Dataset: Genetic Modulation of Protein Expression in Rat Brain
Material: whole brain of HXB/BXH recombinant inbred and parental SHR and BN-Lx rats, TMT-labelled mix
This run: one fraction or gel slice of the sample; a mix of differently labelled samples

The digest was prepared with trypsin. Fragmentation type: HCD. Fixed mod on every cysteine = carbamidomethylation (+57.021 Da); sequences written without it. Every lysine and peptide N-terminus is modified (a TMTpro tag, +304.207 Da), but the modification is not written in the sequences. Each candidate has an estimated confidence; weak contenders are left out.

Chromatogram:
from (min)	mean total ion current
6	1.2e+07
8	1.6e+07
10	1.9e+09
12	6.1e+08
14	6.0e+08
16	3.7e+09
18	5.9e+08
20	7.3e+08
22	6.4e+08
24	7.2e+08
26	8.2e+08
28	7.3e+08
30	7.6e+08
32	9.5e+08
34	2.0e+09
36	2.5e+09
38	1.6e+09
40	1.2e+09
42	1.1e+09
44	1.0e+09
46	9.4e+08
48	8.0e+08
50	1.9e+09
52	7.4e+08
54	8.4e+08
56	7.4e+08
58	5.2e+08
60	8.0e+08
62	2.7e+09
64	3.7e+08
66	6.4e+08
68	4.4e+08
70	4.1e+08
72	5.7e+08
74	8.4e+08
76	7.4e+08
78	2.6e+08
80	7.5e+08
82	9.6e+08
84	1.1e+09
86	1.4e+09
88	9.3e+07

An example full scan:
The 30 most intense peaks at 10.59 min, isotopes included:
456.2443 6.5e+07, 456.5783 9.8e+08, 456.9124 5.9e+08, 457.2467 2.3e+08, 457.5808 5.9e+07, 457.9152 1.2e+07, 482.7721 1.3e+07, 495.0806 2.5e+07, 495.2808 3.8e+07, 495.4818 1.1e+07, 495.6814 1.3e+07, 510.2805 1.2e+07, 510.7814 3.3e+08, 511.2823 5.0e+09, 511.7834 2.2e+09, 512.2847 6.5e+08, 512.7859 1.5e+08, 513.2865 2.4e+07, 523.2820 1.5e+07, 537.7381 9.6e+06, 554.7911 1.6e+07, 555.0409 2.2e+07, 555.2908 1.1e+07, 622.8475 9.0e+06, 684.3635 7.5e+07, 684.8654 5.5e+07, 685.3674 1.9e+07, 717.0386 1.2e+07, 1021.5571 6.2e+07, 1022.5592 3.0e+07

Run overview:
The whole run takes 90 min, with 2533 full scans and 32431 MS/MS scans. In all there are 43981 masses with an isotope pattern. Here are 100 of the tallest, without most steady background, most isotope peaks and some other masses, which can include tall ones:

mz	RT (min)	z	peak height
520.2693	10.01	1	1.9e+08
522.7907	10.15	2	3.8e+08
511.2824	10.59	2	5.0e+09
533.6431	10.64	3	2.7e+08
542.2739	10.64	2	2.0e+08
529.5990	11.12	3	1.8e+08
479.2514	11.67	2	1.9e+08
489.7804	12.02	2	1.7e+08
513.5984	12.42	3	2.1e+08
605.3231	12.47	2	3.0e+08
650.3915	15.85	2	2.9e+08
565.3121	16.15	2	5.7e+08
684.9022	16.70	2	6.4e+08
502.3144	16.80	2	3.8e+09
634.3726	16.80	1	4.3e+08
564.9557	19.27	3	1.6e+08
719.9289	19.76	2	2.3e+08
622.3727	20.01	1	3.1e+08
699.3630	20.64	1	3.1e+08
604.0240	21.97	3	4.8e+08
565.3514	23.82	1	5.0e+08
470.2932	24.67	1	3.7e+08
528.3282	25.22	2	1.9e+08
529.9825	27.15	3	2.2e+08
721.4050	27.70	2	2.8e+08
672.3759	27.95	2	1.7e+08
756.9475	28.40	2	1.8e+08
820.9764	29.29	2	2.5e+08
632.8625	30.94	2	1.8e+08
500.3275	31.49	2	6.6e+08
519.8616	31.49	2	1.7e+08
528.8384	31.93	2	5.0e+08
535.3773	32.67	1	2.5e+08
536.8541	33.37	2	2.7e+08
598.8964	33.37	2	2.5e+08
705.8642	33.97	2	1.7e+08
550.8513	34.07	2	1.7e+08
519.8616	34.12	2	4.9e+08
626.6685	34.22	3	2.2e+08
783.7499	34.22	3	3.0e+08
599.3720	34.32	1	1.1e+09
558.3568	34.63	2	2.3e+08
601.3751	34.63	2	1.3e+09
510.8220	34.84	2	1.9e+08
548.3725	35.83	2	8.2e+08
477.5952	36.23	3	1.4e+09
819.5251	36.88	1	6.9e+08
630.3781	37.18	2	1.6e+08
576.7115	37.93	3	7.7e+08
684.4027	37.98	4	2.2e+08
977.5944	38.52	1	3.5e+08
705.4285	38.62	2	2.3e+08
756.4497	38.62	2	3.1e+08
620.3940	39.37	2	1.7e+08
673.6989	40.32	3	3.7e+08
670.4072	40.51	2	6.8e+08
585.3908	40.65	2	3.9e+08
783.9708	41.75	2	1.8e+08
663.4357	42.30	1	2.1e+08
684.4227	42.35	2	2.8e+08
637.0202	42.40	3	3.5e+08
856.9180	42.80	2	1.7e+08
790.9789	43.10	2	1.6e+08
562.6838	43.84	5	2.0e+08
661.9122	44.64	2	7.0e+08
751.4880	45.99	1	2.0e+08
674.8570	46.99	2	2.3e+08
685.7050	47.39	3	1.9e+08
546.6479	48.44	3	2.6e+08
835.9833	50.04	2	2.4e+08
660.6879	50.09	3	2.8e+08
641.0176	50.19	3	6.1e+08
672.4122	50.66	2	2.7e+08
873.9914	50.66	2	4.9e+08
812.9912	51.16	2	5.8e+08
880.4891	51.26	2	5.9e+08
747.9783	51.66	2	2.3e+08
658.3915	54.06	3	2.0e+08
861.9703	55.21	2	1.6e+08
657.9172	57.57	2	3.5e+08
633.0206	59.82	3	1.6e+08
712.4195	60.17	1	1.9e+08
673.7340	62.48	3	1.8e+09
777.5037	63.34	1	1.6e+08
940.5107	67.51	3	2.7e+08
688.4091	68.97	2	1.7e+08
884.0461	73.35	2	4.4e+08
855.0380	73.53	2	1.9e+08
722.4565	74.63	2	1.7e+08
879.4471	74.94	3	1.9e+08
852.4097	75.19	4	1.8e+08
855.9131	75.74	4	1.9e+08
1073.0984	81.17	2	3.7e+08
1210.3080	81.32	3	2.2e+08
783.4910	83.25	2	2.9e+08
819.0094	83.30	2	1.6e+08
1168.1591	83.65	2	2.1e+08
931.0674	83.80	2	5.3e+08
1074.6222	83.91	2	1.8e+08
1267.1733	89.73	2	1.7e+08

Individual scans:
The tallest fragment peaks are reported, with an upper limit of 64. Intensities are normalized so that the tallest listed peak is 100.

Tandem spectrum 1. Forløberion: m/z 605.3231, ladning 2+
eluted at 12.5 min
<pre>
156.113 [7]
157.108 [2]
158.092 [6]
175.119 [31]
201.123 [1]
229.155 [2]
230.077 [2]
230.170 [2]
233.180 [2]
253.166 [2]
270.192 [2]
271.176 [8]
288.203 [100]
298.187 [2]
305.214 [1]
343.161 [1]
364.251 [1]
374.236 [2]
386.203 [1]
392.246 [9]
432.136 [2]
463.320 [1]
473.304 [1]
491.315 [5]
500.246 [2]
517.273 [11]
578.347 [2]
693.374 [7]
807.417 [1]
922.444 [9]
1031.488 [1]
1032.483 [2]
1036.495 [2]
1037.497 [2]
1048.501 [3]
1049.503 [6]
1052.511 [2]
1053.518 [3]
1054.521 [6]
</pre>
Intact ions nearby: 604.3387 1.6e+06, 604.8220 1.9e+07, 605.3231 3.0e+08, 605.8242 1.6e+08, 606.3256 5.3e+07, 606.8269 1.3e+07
Leading candidate: SVSDNDIR (0.99)
Source protein: Transitional endoplasmic reticulum ATPase (Vcp, P46462)
Peak assignments:
ion	m/z
y1	175.12
y2	288.20
y4	517.27
b1	392.25
b2	491.32
b3	578.35
b4	693.37
b5	807.42
b6	922.44
y1-18	157.11
y1-17	158.09
y2-18	270.19
y2-17	271.18
y3-17	386.20
y4-17	500.25
b2-18	473.30
a1	364.25
a2	463.32
internal-DN	230.08
internal-NDI	343.16
internal-SDND	432.14
cleaved tag	305.21

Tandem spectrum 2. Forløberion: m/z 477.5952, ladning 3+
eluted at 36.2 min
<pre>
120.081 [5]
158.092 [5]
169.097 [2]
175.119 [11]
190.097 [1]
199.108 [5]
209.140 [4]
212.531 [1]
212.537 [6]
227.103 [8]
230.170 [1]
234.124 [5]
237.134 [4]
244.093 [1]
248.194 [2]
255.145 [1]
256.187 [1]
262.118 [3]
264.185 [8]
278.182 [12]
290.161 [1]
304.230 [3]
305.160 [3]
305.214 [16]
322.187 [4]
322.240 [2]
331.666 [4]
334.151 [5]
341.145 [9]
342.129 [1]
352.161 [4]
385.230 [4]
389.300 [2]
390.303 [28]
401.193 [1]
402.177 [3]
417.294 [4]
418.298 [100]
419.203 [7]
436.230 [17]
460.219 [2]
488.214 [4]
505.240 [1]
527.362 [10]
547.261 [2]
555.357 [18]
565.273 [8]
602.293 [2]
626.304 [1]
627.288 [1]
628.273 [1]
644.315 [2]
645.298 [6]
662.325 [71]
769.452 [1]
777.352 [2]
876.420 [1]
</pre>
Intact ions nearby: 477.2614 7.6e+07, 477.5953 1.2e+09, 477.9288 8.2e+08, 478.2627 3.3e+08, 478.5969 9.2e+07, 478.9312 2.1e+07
Leading candidate: LHVDPENFR (0.99)
Source protein: Hemoglobin subunit beta-1 (Hbb, P02091) (or a close relative)
Peak assignments:
ion	m/z
y1	175.12
y2	322.19
y3	436.23
y4	565.27
y5	662.33
y5^2	331.67
y6	777.35
y7	876.42
b1	418.30
b2	555.36
b2^2	278.18
b4	769.45
b4^2	385.23
y1-17	158.09
y2-17	305.16
y3-17	419.20
y4-18	547.26
y5-18	644.32
y5-17	645.30
a1	390.30
a2	527.36
internal-PE-28	199.11
internal-HV-28	209.14
internal-PE	227.10
internal-NF-28	234.12
internal-HV	237.13
internal-EN	244.09
internal-NF	262.12
internal-PEN	341.15
internal-DPE	342.13
internal-HVD	352.16
internal-PENF	488.21
immonium F	120.08
cleaved tag	305.21

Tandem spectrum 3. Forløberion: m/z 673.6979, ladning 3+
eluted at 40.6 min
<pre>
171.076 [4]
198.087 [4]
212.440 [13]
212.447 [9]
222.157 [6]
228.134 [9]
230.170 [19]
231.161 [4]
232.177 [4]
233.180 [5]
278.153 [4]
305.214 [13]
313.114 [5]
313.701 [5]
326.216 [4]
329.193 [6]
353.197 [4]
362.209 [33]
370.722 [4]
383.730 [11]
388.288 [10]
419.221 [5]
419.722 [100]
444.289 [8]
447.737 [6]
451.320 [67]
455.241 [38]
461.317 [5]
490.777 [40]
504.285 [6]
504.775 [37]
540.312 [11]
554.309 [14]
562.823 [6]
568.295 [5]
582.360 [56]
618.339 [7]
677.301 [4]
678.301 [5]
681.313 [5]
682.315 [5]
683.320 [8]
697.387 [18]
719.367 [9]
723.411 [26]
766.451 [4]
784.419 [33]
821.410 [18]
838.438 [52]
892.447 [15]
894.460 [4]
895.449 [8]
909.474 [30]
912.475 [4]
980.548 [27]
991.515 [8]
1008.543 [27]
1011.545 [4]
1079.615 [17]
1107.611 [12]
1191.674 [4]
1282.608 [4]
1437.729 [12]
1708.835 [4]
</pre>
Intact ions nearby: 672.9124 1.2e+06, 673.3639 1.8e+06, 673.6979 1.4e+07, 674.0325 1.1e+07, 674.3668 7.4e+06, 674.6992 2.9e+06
Leading candidate: RFDDAVVQSDMK (0.99)
Source protein: Heat shock cognate 71 kDa protein (Hspa8, P63018)
Peak assignments:
ion	m/z
y1	451.32
y2	582.36
y3	697.39
y4	784.42
y5	912.48
y6	1011.55
b1	461.32
b1^2	231.16
b3	723.41
b3^2	362.21
b4	838.44
b4^2	419.72
b5	909.47
b5^2	455.24
b6	1008.54
b6^2	504.78
b7	1107.61
b7^2	554.31
b8^2	618.34
b10	1437.73
b10^2	719.37
y5-18	894.46
y5-17	895.45
y5-18^2	447.74
b4-17	821.41
b5-17	892.45
b6-17	991.52
a6	980.55
a7	1079.62
internal-VQ	228.13
cleaved tag	305.21

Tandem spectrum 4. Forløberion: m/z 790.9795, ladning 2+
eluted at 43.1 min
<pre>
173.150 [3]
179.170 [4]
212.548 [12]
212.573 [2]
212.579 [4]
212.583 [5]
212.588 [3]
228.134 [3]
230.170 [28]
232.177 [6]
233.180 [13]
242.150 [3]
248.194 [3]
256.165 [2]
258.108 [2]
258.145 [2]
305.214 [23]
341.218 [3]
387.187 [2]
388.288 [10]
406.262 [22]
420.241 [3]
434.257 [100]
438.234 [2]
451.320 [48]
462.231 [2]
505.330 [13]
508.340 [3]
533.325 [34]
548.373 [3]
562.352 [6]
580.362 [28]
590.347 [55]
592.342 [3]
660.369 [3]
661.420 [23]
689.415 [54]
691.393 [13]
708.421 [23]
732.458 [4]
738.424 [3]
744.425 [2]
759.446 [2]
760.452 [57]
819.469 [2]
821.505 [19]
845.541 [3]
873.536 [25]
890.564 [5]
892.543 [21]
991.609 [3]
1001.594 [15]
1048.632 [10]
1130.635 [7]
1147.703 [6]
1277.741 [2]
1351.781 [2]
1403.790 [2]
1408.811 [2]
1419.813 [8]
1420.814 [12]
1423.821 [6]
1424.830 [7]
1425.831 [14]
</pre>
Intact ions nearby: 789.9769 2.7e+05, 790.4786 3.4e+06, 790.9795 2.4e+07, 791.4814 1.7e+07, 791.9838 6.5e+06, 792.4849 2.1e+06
Leading candidate: EVGVALQEK (0.99)
Source protein: Aldo-keto reductase family 1 member B1 (Akr1b1, P07943)
Peak assignments:
ion	m/z
y1	451.32
y2	580.36
y3	708.42
y4	821.51
y5	892.54
y6	991.61
y7	1048.63
y8	1147.70
b1	434.26
b2	533.33
b3	590.35
b4	689.42
b5	760.45
b6	873.54
b7	1001.59
b8	1130.64
y3-17	691.39
a1	406.26
a2	505.33
a3	562.35
a4	661.42
a5	732.46
a6	845.54
internal-GVA	228.13
internal-LQ	242.15
internal-VGV	256.17
internal-QE	258.11
internal-GVAL	341.22
cleaved tag	305.21

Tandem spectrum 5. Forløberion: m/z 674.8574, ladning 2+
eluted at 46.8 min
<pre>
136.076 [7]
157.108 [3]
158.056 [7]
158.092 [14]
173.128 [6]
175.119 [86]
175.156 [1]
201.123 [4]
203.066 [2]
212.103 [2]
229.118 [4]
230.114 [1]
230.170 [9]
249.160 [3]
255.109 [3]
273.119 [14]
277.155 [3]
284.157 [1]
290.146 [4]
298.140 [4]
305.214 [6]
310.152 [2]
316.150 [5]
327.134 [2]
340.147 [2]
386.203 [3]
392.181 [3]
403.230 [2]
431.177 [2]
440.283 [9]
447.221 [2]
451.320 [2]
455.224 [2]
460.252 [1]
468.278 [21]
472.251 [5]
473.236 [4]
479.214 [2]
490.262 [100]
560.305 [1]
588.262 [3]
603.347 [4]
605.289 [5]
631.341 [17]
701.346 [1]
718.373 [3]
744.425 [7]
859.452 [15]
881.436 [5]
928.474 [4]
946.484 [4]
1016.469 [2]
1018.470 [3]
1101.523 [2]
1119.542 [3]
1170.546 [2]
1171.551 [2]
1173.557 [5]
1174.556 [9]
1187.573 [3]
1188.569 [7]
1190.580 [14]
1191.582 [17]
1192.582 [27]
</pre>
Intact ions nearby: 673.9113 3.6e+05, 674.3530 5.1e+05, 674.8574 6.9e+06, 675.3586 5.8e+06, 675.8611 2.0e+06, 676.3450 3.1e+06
Leading candidate: YYLDSLDR (0.99)
Source protein: Guanine nucleotide-binding protein G(o) subunit alpha (Gnao1, P59215)
Peak assignments:
ion	m/z
y1	175.12
y2	290.15
y3	403.23
y4	490.26
y5	605.29
y6	718.37
y7	881.44
b1	468.28
b2	631.34
b3	744.43
b4	859.45
b5	946.48
y1-18	157.11
y1-17	158.09
y2-17	273.12
y3-17	386.20
y4-18	472.25
y4-17	473.24
y5-17	588.26
y6-17	701.35
b5-18	928.47
a1	440.28
a2	603.35
internal-SL-28	173.13
internal-SL	201.12
internal-DS	203.07
internal-LD	229.12
internal-YL-28	249.16
internal-YL	277.16
internal-LDS-18	298.14
internal-LDS	316.15
internal-YLD	392.18
internal-DSLD	431.18
internal-YLDS	479.21
immonium Y	136.08
cleaved tag	305.21

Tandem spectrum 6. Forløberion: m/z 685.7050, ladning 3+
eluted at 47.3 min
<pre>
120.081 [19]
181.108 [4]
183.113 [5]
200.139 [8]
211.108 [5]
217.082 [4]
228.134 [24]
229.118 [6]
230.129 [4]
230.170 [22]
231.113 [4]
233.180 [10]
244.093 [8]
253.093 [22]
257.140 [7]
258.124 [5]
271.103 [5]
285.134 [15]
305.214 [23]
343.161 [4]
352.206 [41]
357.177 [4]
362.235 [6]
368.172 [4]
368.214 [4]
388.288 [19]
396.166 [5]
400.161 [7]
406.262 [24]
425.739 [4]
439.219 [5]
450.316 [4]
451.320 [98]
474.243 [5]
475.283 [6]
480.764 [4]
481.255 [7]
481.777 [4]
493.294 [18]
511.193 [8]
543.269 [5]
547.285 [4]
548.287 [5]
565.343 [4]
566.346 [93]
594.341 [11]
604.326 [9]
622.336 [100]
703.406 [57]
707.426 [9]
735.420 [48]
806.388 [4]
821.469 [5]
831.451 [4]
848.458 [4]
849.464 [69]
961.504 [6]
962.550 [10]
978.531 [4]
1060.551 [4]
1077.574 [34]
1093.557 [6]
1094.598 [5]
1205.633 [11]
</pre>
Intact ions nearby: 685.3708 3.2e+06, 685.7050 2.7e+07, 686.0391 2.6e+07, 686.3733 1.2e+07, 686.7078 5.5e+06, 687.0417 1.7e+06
Leading candidate: TSELNLDQFHDK (0.99)
Source protein: Calnexin (Canx, P35565)
Peak assignments:
ion	m/z
y1	451.32
y2	566.35
y3	703.41
y3^2	352.21
y4^2	425.74
y5	978.53
y6	1093.56
y6^2	547.29
b1	406.26
b2	493.29
b3	622.34
b4	735.42
b5	849.46
b6	962.55
b7	1077.57
b8	1205.63
y5-17	961.50
y5-18^2	480.76
y5-17^2	481.26
b2-18	475.28
b3-18	604.33
b5-18	831.45
b7-17	1060.55
a3	594.34
a4	707.43
a5	821.47
internal-LN-28	200.14
internal-SE	217.08
internal-LN	228.13
internal-LD	229.12
internal-DQ	244.09
internal-HD	253.09
internal-FH-28	257.14
internal-FH	285.13
internal-NLD	343.16
internal-ELN	357.18
internal-FHD	400.16
immonium F	120.08
cleaved tag	305.21

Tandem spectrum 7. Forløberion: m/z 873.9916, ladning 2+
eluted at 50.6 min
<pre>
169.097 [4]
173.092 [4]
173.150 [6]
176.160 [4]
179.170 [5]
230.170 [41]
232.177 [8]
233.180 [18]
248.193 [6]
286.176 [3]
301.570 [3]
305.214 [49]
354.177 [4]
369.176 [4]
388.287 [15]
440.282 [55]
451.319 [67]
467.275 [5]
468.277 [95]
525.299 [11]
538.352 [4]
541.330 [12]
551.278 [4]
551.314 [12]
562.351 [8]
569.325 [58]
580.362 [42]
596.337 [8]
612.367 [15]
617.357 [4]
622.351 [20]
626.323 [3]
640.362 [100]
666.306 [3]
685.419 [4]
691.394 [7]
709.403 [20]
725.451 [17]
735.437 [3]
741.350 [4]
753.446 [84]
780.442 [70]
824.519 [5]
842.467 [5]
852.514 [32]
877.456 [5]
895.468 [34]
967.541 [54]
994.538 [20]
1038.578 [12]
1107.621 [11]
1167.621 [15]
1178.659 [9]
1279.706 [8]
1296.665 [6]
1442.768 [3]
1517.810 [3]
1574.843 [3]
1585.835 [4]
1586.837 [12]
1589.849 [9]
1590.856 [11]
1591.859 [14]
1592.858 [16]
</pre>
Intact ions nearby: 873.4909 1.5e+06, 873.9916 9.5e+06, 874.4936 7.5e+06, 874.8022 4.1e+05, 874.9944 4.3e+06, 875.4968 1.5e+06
Leading candidate: YTALVDAEEK (0.99)
Source protein: ATP synthase peripheral stalk subunit d, mitochondrial (Atp5pd, P31399)
Peak assignments:
ion	m/z
y1	451.32
y2	580.36
y3	709.40
y4	780.44
y5	895.47
y6	994.54
y7	1107.62
y8	1178.66
y9	1279.71
b1	468.28
b2	569.33
b3	640.36
b4	753.45
b5	852.51
b6	967.54
b7	1038.58
b8	1167.62
b9	1296.67
y2-18	562.35
y3-18	691.39
y5-18	877.46
b2-18	551.31
b3-18	622.35
b4-18	735.44
a1	440.28
a2	541.33
a3	612.37
a4	725.45
a5	824.52
internal-TA	173.09
internal-TAL	286.18
cleaved tag	305.21

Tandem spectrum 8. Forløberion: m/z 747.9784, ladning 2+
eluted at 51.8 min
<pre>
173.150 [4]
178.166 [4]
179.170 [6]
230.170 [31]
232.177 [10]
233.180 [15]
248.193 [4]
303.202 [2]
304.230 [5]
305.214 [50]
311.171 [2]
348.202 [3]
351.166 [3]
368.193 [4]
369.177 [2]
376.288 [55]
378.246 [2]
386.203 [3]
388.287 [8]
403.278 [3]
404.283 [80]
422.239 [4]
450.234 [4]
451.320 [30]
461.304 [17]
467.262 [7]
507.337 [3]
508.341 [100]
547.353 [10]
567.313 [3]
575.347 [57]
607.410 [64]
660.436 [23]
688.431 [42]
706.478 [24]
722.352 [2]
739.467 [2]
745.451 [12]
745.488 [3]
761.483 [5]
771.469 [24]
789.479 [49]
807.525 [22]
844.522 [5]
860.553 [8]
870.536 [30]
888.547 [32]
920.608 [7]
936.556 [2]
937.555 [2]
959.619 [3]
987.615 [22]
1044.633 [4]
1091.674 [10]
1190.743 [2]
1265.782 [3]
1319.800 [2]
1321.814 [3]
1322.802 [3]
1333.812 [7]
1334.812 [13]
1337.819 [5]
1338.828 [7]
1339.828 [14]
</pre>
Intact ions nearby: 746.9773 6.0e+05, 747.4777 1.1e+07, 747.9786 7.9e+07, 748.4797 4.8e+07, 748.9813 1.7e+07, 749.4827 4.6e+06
Leading candidate: VGNLTVVGK (0.99)
Source protein: Aspartate aminotransferase, cytoplasmic (Got1, P13221)
Peak assignments:
ion	m/z
y1	451.32
y2	508.34
y3	607.41
y4	706.48
y5	807.53
y6	920.61
y8	1091.67
b1	404.28
b2	461.30
b3	575.35
b4	688.43
b5	789.48
b6	888.55
b7	987.62
b8	1044.63
b5-18	771.47
b6-18	870.54
a1	376.29
a3	547.35
a4	660.44
a5	761.48
a6	860.55
a7	959.62
precursor-17^2	739.47
internal-GNLT	386.20
cleaved tag	305.21

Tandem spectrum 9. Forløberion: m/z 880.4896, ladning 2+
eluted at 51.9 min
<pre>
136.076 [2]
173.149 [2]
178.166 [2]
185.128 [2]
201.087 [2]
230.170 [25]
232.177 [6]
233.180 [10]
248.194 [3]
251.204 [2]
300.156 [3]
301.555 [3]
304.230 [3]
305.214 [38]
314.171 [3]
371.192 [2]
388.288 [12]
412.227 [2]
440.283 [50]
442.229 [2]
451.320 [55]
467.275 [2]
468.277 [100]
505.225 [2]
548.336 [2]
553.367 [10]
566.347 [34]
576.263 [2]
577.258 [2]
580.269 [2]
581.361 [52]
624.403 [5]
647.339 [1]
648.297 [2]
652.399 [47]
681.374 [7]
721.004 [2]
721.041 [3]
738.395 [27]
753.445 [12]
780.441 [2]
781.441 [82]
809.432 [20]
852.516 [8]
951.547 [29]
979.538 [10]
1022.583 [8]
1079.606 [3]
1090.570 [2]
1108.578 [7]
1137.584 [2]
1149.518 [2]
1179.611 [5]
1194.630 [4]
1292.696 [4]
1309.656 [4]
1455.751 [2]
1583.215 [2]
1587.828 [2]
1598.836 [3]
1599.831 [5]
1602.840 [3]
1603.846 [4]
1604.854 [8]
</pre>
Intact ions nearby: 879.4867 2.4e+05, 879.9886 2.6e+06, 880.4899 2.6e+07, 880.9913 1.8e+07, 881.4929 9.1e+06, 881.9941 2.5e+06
Leading candidate: YLAEVAAGDDK (0.99)
Source protein: 14-3-3 protein zeta/delta (Ywhaz, P63102)
Peak assignments:
ion	m/z
y1	451.32
y2	566.35
y3	681.37
y4	738.40
y5	809.43
y7	979.54
y8	1108.58
y9	1179.61
y10	1292.70
b1	468.28
b2	581.36
b3	652.40
b4	781.44
b6	951.55
b7	1022.58
b8	1079.61
b9	1194.63
b10	1309.66
y2-18	548.34
y8-18	1090.57
a1	440.28
a2	553.37
a3	624.40
a4	753.45
internal-LA	185.13
internal-AE	201.09
internal-AEV	300.16
internal-LAE	314.17
internal-AEVA	371.19
immonium Y	136.08
cleaved tag	305.21

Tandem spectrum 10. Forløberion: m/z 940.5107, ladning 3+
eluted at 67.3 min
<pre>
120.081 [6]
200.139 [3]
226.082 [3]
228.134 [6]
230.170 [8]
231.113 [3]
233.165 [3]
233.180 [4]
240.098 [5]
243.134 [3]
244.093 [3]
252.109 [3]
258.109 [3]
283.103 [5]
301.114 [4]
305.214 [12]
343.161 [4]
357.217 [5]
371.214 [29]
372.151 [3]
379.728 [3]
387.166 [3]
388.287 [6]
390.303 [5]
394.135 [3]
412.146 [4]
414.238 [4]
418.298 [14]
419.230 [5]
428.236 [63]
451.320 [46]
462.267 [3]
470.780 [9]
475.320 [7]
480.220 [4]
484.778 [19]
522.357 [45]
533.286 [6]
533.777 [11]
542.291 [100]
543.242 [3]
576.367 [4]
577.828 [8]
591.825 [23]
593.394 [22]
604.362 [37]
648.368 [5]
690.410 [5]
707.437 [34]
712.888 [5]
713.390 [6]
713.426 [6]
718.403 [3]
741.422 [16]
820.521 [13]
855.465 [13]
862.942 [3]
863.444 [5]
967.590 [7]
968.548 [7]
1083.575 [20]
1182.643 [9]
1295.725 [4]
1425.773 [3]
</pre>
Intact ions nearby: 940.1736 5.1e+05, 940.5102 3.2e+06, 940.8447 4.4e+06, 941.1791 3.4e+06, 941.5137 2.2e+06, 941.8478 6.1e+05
Leading candidate: LGEHNIDVLEGNEQFINAAK (0.99)
Source protein: Trypsin (P00761, Sus scrofa), a common contaminant
Peak assignments:
ion	m/z
y1	451.32
y2	522.36
y3	593.39
y4	707.44
y5	820.52
y6	967.59
b1	418.30
b2	475.32
b3	604.36
b4	741.42
b4^2	371.21
b5	855.47
b5^2	428.24
b6	968.55
b6^2	484.78
b7	1083.58
b7^2	542.29
b8	1182.64
b8^2	591.83
b9	1295.73
b9^2	648.37
b10^2	712.89
b13^2	862.94
y4-17	690.41
b5-18^2	419.23
b7-18^2	533.29
b7-17^2	533.78
a1	390.30
a3	576.37
a4	713.43
internal-NI-28	200.14
internal-NE-18	226.08
internal-NI	228.13
internal-EQ-18	240.10
internal-LE	243.13
internal-NE	244.09
internal-HN	252.11
internal-EQ	258.11
internal-EGN-18	283.10
internal-EGN	301.11
internal-NID	343.16
internal-NEQ	372.15
internal-HNID	480.22
immonium F	120.08
cleaved tag	305.21
b10^2 iso1	713.39
b13^2 iso1	863.44

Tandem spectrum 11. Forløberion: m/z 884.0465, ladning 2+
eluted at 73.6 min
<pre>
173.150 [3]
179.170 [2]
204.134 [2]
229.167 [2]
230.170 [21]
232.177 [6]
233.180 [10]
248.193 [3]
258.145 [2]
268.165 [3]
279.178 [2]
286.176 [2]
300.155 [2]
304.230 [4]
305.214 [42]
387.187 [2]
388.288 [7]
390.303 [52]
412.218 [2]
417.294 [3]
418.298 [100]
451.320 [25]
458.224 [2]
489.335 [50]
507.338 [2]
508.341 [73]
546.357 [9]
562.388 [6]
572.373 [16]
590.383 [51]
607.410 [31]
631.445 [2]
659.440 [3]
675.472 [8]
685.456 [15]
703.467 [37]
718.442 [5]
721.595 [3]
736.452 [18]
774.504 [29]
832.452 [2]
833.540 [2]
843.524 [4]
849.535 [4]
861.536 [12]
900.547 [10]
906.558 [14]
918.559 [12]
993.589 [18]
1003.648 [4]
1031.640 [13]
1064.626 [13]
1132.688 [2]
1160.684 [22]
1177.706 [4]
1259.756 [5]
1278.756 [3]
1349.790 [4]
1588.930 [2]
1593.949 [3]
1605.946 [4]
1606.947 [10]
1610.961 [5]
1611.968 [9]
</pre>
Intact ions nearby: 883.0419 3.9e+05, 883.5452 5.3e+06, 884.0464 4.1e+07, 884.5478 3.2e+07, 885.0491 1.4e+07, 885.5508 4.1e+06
Leading candidate: IATLASGLEVGK (0.99)
Source protein: Sodium/potassium-transporting ATPase subunit alpha-3 (Atp1a3, P06687)
Peak assignments:
ion	m/z
y1	451.32
y2	508.34
y3	607.41
y4	736.45
y5	849.54
y6	906.56
y7	993.59
y8	1064.63
y9	1177.71
y10	1278.76
y11	1349.79
b1	418.30
b2	489.34
b3	590.38
b4	703.47
b5	774.50
b6	861.54
b7	918.56
b8	1031.64
b9	1160.68
b10	1259.76
y4-18	718.44
b3-18	572.37
b4-18	685.46
b6-18	843.52
b7-18	900.55
a1	390.30
a3	562.39
a4	675.47
a6	833.54
a8	1003.65
a9	1132.69
internal-SGL	258.15
internal-ATL-18	268.17
internal-ATL	286.18
internal-GLE	300.16
internal-SGLE	387.19
cleaved tag	305.21

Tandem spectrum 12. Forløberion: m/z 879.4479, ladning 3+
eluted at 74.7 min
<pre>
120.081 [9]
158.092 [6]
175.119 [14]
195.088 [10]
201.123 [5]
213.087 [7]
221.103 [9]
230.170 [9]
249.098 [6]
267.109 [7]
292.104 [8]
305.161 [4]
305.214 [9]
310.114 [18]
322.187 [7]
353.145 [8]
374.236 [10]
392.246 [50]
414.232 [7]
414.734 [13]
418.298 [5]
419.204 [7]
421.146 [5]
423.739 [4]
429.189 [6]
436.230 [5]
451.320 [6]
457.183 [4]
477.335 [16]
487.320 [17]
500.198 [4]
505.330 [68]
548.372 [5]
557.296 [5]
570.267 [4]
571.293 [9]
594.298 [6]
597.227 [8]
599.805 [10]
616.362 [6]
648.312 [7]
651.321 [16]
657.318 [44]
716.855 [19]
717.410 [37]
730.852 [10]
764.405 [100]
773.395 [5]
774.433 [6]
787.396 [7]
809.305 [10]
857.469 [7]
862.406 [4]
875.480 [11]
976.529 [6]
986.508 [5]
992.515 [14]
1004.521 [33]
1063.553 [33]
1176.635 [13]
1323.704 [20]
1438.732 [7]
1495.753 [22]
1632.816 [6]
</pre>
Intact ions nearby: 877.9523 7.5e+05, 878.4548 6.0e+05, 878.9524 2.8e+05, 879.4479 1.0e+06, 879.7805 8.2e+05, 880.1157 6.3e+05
Leading candidate: SIPDGTEHGDFLALDLGGTNFR (0.99)
Source protein: Hexokinase-1 (Hk1, P05708)
Peak assignments:
ion	m/z
y1	175.12
y2	322.19
y3	436.23
y5	594.30
y6	651.32
y7	764.41
y9	992.52
y10	1063.55
y11	1176.64
y12	1323.70
y13	1438.73
y14	1495.75
y15	1632.82
b1	392.25
b2	505.33
b4	717.41
b5	774.43
b6	875.48
b7	1004.52
b8^2	571.29
b9^2	599.81
b10^2	657.32
b11^2	730.85
b12^2	787.40
y1-17	158.09
y2-17	305.16
y3-17	419.20
y8-17	862.41
b2-18	487.32
b6-18	857.47
b7-18	986.51
b10-18^2	648.31
a2	477.34
a7	976.53
internal-HG	195.09
internal-PD	213.09
internal-EH-18	249.10
internal-EH	267.11
internal-HGD	310.11
internal-HGDF	457.18
internal-PDGTE	500.20
immonium F	120.08
cleaved tag	305.21

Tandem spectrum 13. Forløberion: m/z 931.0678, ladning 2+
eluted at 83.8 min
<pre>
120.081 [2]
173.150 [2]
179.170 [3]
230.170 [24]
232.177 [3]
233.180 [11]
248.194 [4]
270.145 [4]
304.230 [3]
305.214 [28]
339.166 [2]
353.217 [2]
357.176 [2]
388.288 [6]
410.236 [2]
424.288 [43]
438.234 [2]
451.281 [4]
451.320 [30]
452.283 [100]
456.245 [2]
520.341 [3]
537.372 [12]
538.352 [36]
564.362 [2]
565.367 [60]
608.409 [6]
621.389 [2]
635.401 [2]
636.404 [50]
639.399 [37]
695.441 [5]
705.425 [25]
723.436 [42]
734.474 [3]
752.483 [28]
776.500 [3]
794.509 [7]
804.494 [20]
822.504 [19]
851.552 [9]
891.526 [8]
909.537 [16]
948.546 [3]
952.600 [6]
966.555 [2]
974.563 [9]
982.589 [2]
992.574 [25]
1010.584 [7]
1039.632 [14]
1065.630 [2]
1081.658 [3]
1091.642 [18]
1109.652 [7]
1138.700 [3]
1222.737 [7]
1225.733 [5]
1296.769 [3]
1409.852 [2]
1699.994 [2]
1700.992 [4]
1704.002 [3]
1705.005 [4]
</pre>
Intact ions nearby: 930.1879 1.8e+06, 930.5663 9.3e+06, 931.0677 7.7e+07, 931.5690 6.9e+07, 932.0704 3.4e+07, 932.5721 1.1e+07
Leading candidate: FLASVSTVLTSK (0.99)
Source protein: Hemoglobin subunit alpha-1/2 (Hba1, P01946) (or a close relative)
Peak assignments:
ion	m/z
y1	451.32
y2	538.35
y3	639.40
y4	752.48
y5	851.55
y6	952.60
y7	1039.63
y8	1138.70
y9	1225.73
y10	1296.77
y11	1409.85
y11^2	705.43
b1	452.28
b2	565.37
b3	636.40
b4	723.44
b5	822.50
b6	909.54
b7	1010.58
b8	1109.65
b9	1222.74
y2-18	520.34
y3-18	621.39
y4-18	734.47
b5-18	804.49
b6-18	891.53
b7-18	992.57
b8-18	1091.64
a1	424.29
a2	537.37
a3	608.41
a4	695.44
a5	794.51
a7	982.59
a8	1081.66
immonium F	120.08
cleaved tag	305.21

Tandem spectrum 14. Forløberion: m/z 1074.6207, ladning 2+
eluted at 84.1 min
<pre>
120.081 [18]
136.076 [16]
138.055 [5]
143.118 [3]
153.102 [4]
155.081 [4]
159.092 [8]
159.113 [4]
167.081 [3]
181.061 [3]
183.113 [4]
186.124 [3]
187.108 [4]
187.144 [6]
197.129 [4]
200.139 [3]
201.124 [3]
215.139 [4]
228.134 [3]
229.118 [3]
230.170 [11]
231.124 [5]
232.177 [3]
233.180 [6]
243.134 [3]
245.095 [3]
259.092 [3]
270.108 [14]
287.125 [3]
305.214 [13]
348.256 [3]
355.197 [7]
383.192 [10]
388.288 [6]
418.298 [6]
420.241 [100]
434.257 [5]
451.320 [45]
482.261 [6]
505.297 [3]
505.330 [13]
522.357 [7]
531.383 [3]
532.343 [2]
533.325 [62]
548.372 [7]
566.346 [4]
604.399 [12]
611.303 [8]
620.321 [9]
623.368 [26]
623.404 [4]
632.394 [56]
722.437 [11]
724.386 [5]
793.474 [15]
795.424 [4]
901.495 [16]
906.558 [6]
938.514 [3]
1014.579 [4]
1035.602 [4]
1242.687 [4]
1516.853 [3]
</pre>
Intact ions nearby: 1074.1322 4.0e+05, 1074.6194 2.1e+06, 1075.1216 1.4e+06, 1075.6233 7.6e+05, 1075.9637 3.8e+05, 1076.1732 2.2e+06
Leading candidate: DIVPGDIVEIAVGDK (0.99)
Source protein: Sarcoplasmic/endoplasmic reticulum calcium ATPase 2 (Atp2a2, P11507)
Peak assignments:
ion	m/z
y1	451.32
y2	566.35
y3	623.37
y4	722.44
y5	793.47
y6	906.56
y7	1035.60
y12	1516.85
b1	420.24
b2	533.33
b3	632.39
b6	901.50
b7	1014.58
b9	1242.69
a2	505.33
a3	604.40
internal-PG	155.08
internal-VP	197.13
internal-DI-28	201.12
internal-EI-28	215.14
internal-AVG	228.13
internal-DI	229.12
internal-EI	243.13
internal-PGD	270.11
internal-PGDI	383.19
internal-PGDIV	482.26
internal-PGDIVE	611.30
cleaved tag	305.21

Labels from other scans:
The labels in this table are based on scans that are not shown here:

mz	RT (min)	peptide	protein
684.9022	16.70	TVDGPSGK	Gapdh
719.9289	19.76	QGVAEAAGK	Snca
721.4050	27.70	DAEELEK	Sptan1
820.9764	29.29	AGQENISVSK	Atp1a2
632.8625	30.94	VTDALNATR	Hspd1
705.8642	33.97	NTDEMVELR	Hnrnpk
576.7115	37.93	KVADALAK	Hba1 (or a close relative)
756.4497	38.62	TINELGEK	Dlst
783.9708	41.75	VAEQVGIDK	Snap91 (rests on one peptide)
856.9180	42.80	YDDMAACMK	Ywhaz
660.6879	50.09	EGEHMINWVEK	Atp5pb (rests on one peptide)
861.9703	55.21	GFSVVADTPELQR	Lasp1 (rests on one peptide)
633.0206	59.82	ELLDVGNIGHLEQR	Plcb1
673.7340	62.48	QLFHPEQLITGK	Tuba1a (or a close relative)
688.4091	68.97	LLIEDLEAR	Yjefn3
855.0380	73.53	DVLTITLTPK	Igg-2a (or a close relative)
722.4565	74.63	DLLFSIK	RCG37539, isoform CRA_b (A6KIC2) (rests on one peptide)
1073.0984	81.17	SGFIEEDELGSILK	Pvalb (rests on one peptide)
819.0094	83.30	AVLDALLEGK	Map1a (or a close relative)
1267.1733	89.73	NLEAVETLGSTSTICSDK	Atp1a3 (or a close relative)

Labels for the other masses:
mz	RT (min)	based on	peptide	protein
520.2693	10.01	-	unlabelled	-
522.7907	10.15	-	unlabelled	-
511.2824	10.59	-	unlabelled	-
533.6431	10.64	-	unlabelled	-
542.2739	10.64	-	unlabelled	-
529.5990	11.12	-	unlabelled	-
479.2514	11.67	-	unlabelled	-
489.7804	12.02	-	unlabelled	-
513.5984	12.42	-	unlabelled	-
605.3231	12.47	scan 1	SVSDNDIR	Vcp
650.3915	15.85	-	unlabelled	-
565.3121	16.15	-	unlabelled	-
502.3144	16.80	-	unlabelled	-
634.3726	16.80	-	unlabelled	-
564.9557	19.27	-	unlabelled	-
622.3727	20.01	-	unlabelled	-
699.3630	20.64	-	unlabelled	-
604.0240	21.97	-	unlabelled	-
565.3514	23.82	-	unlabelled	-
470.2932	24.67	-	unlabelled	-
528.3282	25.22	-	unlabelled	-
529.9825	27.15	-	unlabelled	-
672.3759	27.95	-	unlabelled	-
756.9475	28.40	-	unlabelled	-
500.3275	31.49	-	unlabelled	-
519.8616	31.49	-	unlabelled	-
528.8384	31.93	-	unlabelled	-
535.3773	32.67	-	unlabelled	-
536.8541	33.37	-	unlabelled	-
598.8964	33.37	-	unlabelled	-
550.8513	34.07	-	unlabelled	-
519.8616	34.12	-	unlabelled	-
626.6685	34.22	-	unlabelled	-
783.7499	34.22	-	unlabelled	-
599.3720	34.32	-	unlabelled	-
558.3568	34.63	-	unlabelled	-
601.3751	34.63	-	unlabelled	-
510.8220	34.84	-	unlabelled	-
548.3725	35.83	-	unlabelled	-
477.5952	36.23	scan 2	LHVDPENFR	Hbb (or a close relative)
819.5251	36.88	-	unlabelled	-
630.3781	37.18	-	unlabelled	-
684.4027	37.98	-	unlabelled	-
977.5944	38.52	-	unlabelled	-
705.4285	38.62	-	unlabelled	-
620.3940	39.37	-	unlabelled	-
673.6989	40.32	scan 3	RFDDAVVQSDMK	Hspa8
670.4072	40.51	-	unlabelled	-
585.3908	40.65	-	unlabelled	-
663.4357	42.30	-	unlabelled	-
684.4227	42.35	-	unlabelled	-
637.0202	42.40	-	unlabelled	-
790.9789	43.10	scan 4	EVGVALQEK	Akr1b1
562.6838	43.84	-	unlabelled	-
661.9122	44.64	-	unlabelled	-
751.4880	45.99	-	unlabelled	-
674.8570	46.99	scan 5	YYLDSLDR	Gnao1
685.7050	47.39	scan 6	TSELNLDQFHDK	Canx
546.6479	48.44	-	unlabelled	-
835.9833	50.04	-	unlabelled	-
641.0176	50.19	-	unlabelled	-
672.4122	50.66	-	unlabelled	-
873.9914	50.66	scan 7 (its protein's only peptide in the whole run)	YTALVDAEEK	Atp5pd (rests on one peptide)
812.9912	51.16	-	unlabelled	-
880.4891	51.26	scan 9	YLAEVAAGDDK	Ywhaz
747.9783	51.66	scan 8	VGNLTVVGK	Got1
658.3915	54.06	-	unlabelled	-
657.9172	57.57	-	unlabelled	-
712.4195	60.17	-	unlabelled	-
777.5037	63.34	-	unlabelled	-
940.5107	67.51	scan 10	LGEHNIDVLEGNEQFINAAK	Trypsin (P00761) of Sus scrofa, a contaminant
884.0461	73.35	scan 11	IATLASGLEVGK	Atp1a3
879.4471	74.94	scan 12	SIPDGTEHGDFLALDLGGTNFR	Hk1
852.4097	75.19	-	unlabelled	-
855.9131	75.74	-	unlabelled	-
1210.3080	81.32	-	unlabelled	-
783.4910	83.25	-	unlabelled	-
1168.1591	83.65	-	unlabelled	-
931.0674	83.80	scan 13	FLASVSTVLTSK	Hba1 (or a close relative)
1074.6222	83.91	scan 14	DIVPGDIVEIAVGDK	Atp2a2

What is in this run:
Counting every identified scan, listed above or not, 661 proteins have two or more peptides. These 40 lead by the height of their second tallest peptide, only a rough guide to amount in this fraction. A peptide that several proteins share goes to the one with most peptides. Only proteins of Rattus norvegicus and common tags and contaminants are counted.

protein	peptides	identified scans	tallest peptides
14-3-3 protein zeta/delta (Ywhaz, P63102)	6	45	6.9e+08 5.9e+08 1.7e+08
Hemoglobin subunit alpha-1/2 (Hba1, P01946)	5	28	7.7e+08 5.3e+08 9.5e+07
Alpha-synuclein (Snca, P37377)	2	15	5.6e+08 2.3e+08
Sodium/potassium-transporting ATPase subunit alpha-3 (Atp1a3, P06687)	11	108	4.4e+08 1.7e+08 4.8e+07
Microtubule-associated protein 1A (Map1a, P34926)	12	35	1.6e+08 1.2e+08 6.0e+07
Spectrin alpha chain, non-erythrocytic 1 (Sptan1, P16086)	20	55	2.8e+08 1.0e+08 8.6e+07
Sarcoplasmic/endoplasmic reticulum calcium ATPase 2 (Atp2a2, P11507)	3	7	1.8e+08 1.0e+08 3.0e+07
Calnexin (Canx, P35565)	3	7	1.9e+08 9.9e+07 1.4e+06
Microtubule-associated protein 6 (Map6, Q63560)	3	7	1.0e+08 8.4e+07 6.8e+06
Albumin (Alb, P02770)	12	26	3.7e+08 8.0e+07 2.2e+07
Actin, cytoplasmic 2 (Actg1, P63259)	9	41	1.0e+08 7.7e+07 2.6e+07
Vimentin (Vim, P31000)	6	10	7.4e+07 6.8e+07 2.2e+07
Aspartate aminotransferase, mitochondrial (Got2, P00507)	5	22	8.4e+07 5.4e+07 5.1e+07
Spectrin beta chain (Sptbn1, A6JQC5)	10	28	7.7e+07 5.0e+07 1.2e+07
Neuronal cell adhesion molecule (Nrcam, P97686)	4	9	8.8e+07 4.8e+07 3.5e+06
Guanine nucleotide-binding protein G(o) subunit alpha (Gnao1, P59215)	6	22	2.3e+08 4.5e+07 4.5e+06
Aldo-keto reductase family 1 member B1 (Akr1b1, P07943)	3	7	1.6e+08 4.5e+07 2.1e+07
Brevican core protein (Bcan, P55068)	5	9	4.7e+07 4.4e+07 7.4e+06
Myelin basic protein (Mbp, P02688)	5	22	7.9e+07 4.1e+07 8.0e+06
NADH dehydrogenase [ubiquinone] 1 subunit C2 (Ndufc2, A6I691)	2	6	1.0e+08 4.1e+07
Neural cell adhesion molecule 2 (Ncam2, A0ABK0LEM6)	5	10	4.0e+07 3.9e+07 5.1e+06
AP-2 complex subunit beta (Ap2b1, P62944)	5	18	1.2e+08 3.8e+07 1.0e+07
Tubulin beta-3 chain (Tubb3, Q4QRB4)	9	32	3.2e+09 3.7e+07 1.9e+07
ADP/ATP translocase 1 (Slc25a4, Q05962)	6	22	6.4e+07 3.5e+07 2.2e+07
Vesicle-fusing ATPase (Nsf, Q9QUL6)	5	20	4.5e+07 3.4e+07 1.6e+07
Heat shock protein HSP 90-beta (Hsp90ab1, P34058)	5	18	8.7e+07 3.4e+07 2.2e+07
Immunoglobulin superfamily member 8 (Igsf8, A0A8I6ANQ3)	2	7	8.4e+07 3.1e+07
Prefoldin subunit 6 (Pfdn6, F7EQJ2)	2	2	4.4e+07 3.1e+07
Hexokinase-1 (Hk1, P05708)	6	14	1.9e+08 3.0e+07 2.0e+07
Ubiquitin-like modifier-activating enzyme 1 (Uba1, Q5U300)	4	14	5.6e+07 3.0e+07 1.9e+07
Alpha-internexin (Ina, P23565)	9	15	5.2e+07 2.9e+07 1.7e+07
Visinin-like protein 1 (Vsnl1, P62762)	4	13	1.1e+08 2.9e+07 1.0e+06
Dihydropyrimidinase-related protein 2 (Dpysl2, P47942)	6	20	2.8e+08 2.8e+07 2.1e+07
Actin-related protein 2/3 complex subunit 2 (Arpc2, P85970)	2	7	9.6e+07 2.8e+07
Heat shock protein HSP 90-alpha (Hsp90aa1, P82995)	8	20	1.1e+08 2.7e+07 2.7e+07
Hemoglobin subunit beta-1 (Hbb, P02091) (or a close relative)	4	20	1.4e+09 2.6e+07 7.6e+06
Tubulin alpha-1A chain (Tuba1a, P68370) (or a close relative)	6	30	1.8e+09 2.5e+07 1.4e+07
Transitional endoplasmic reticulum ATPase (Vcp, P46462)	3	5	3.0e+08 2.5e+07 1.1e+06
Plectin (Plec, P30427)	10	17	6.1e+07 2.3e+07 1.5e+07
Elongation factor 2 (Eef2, P05197)	5	9	2.8e+07 2.3e+07 3.2e+06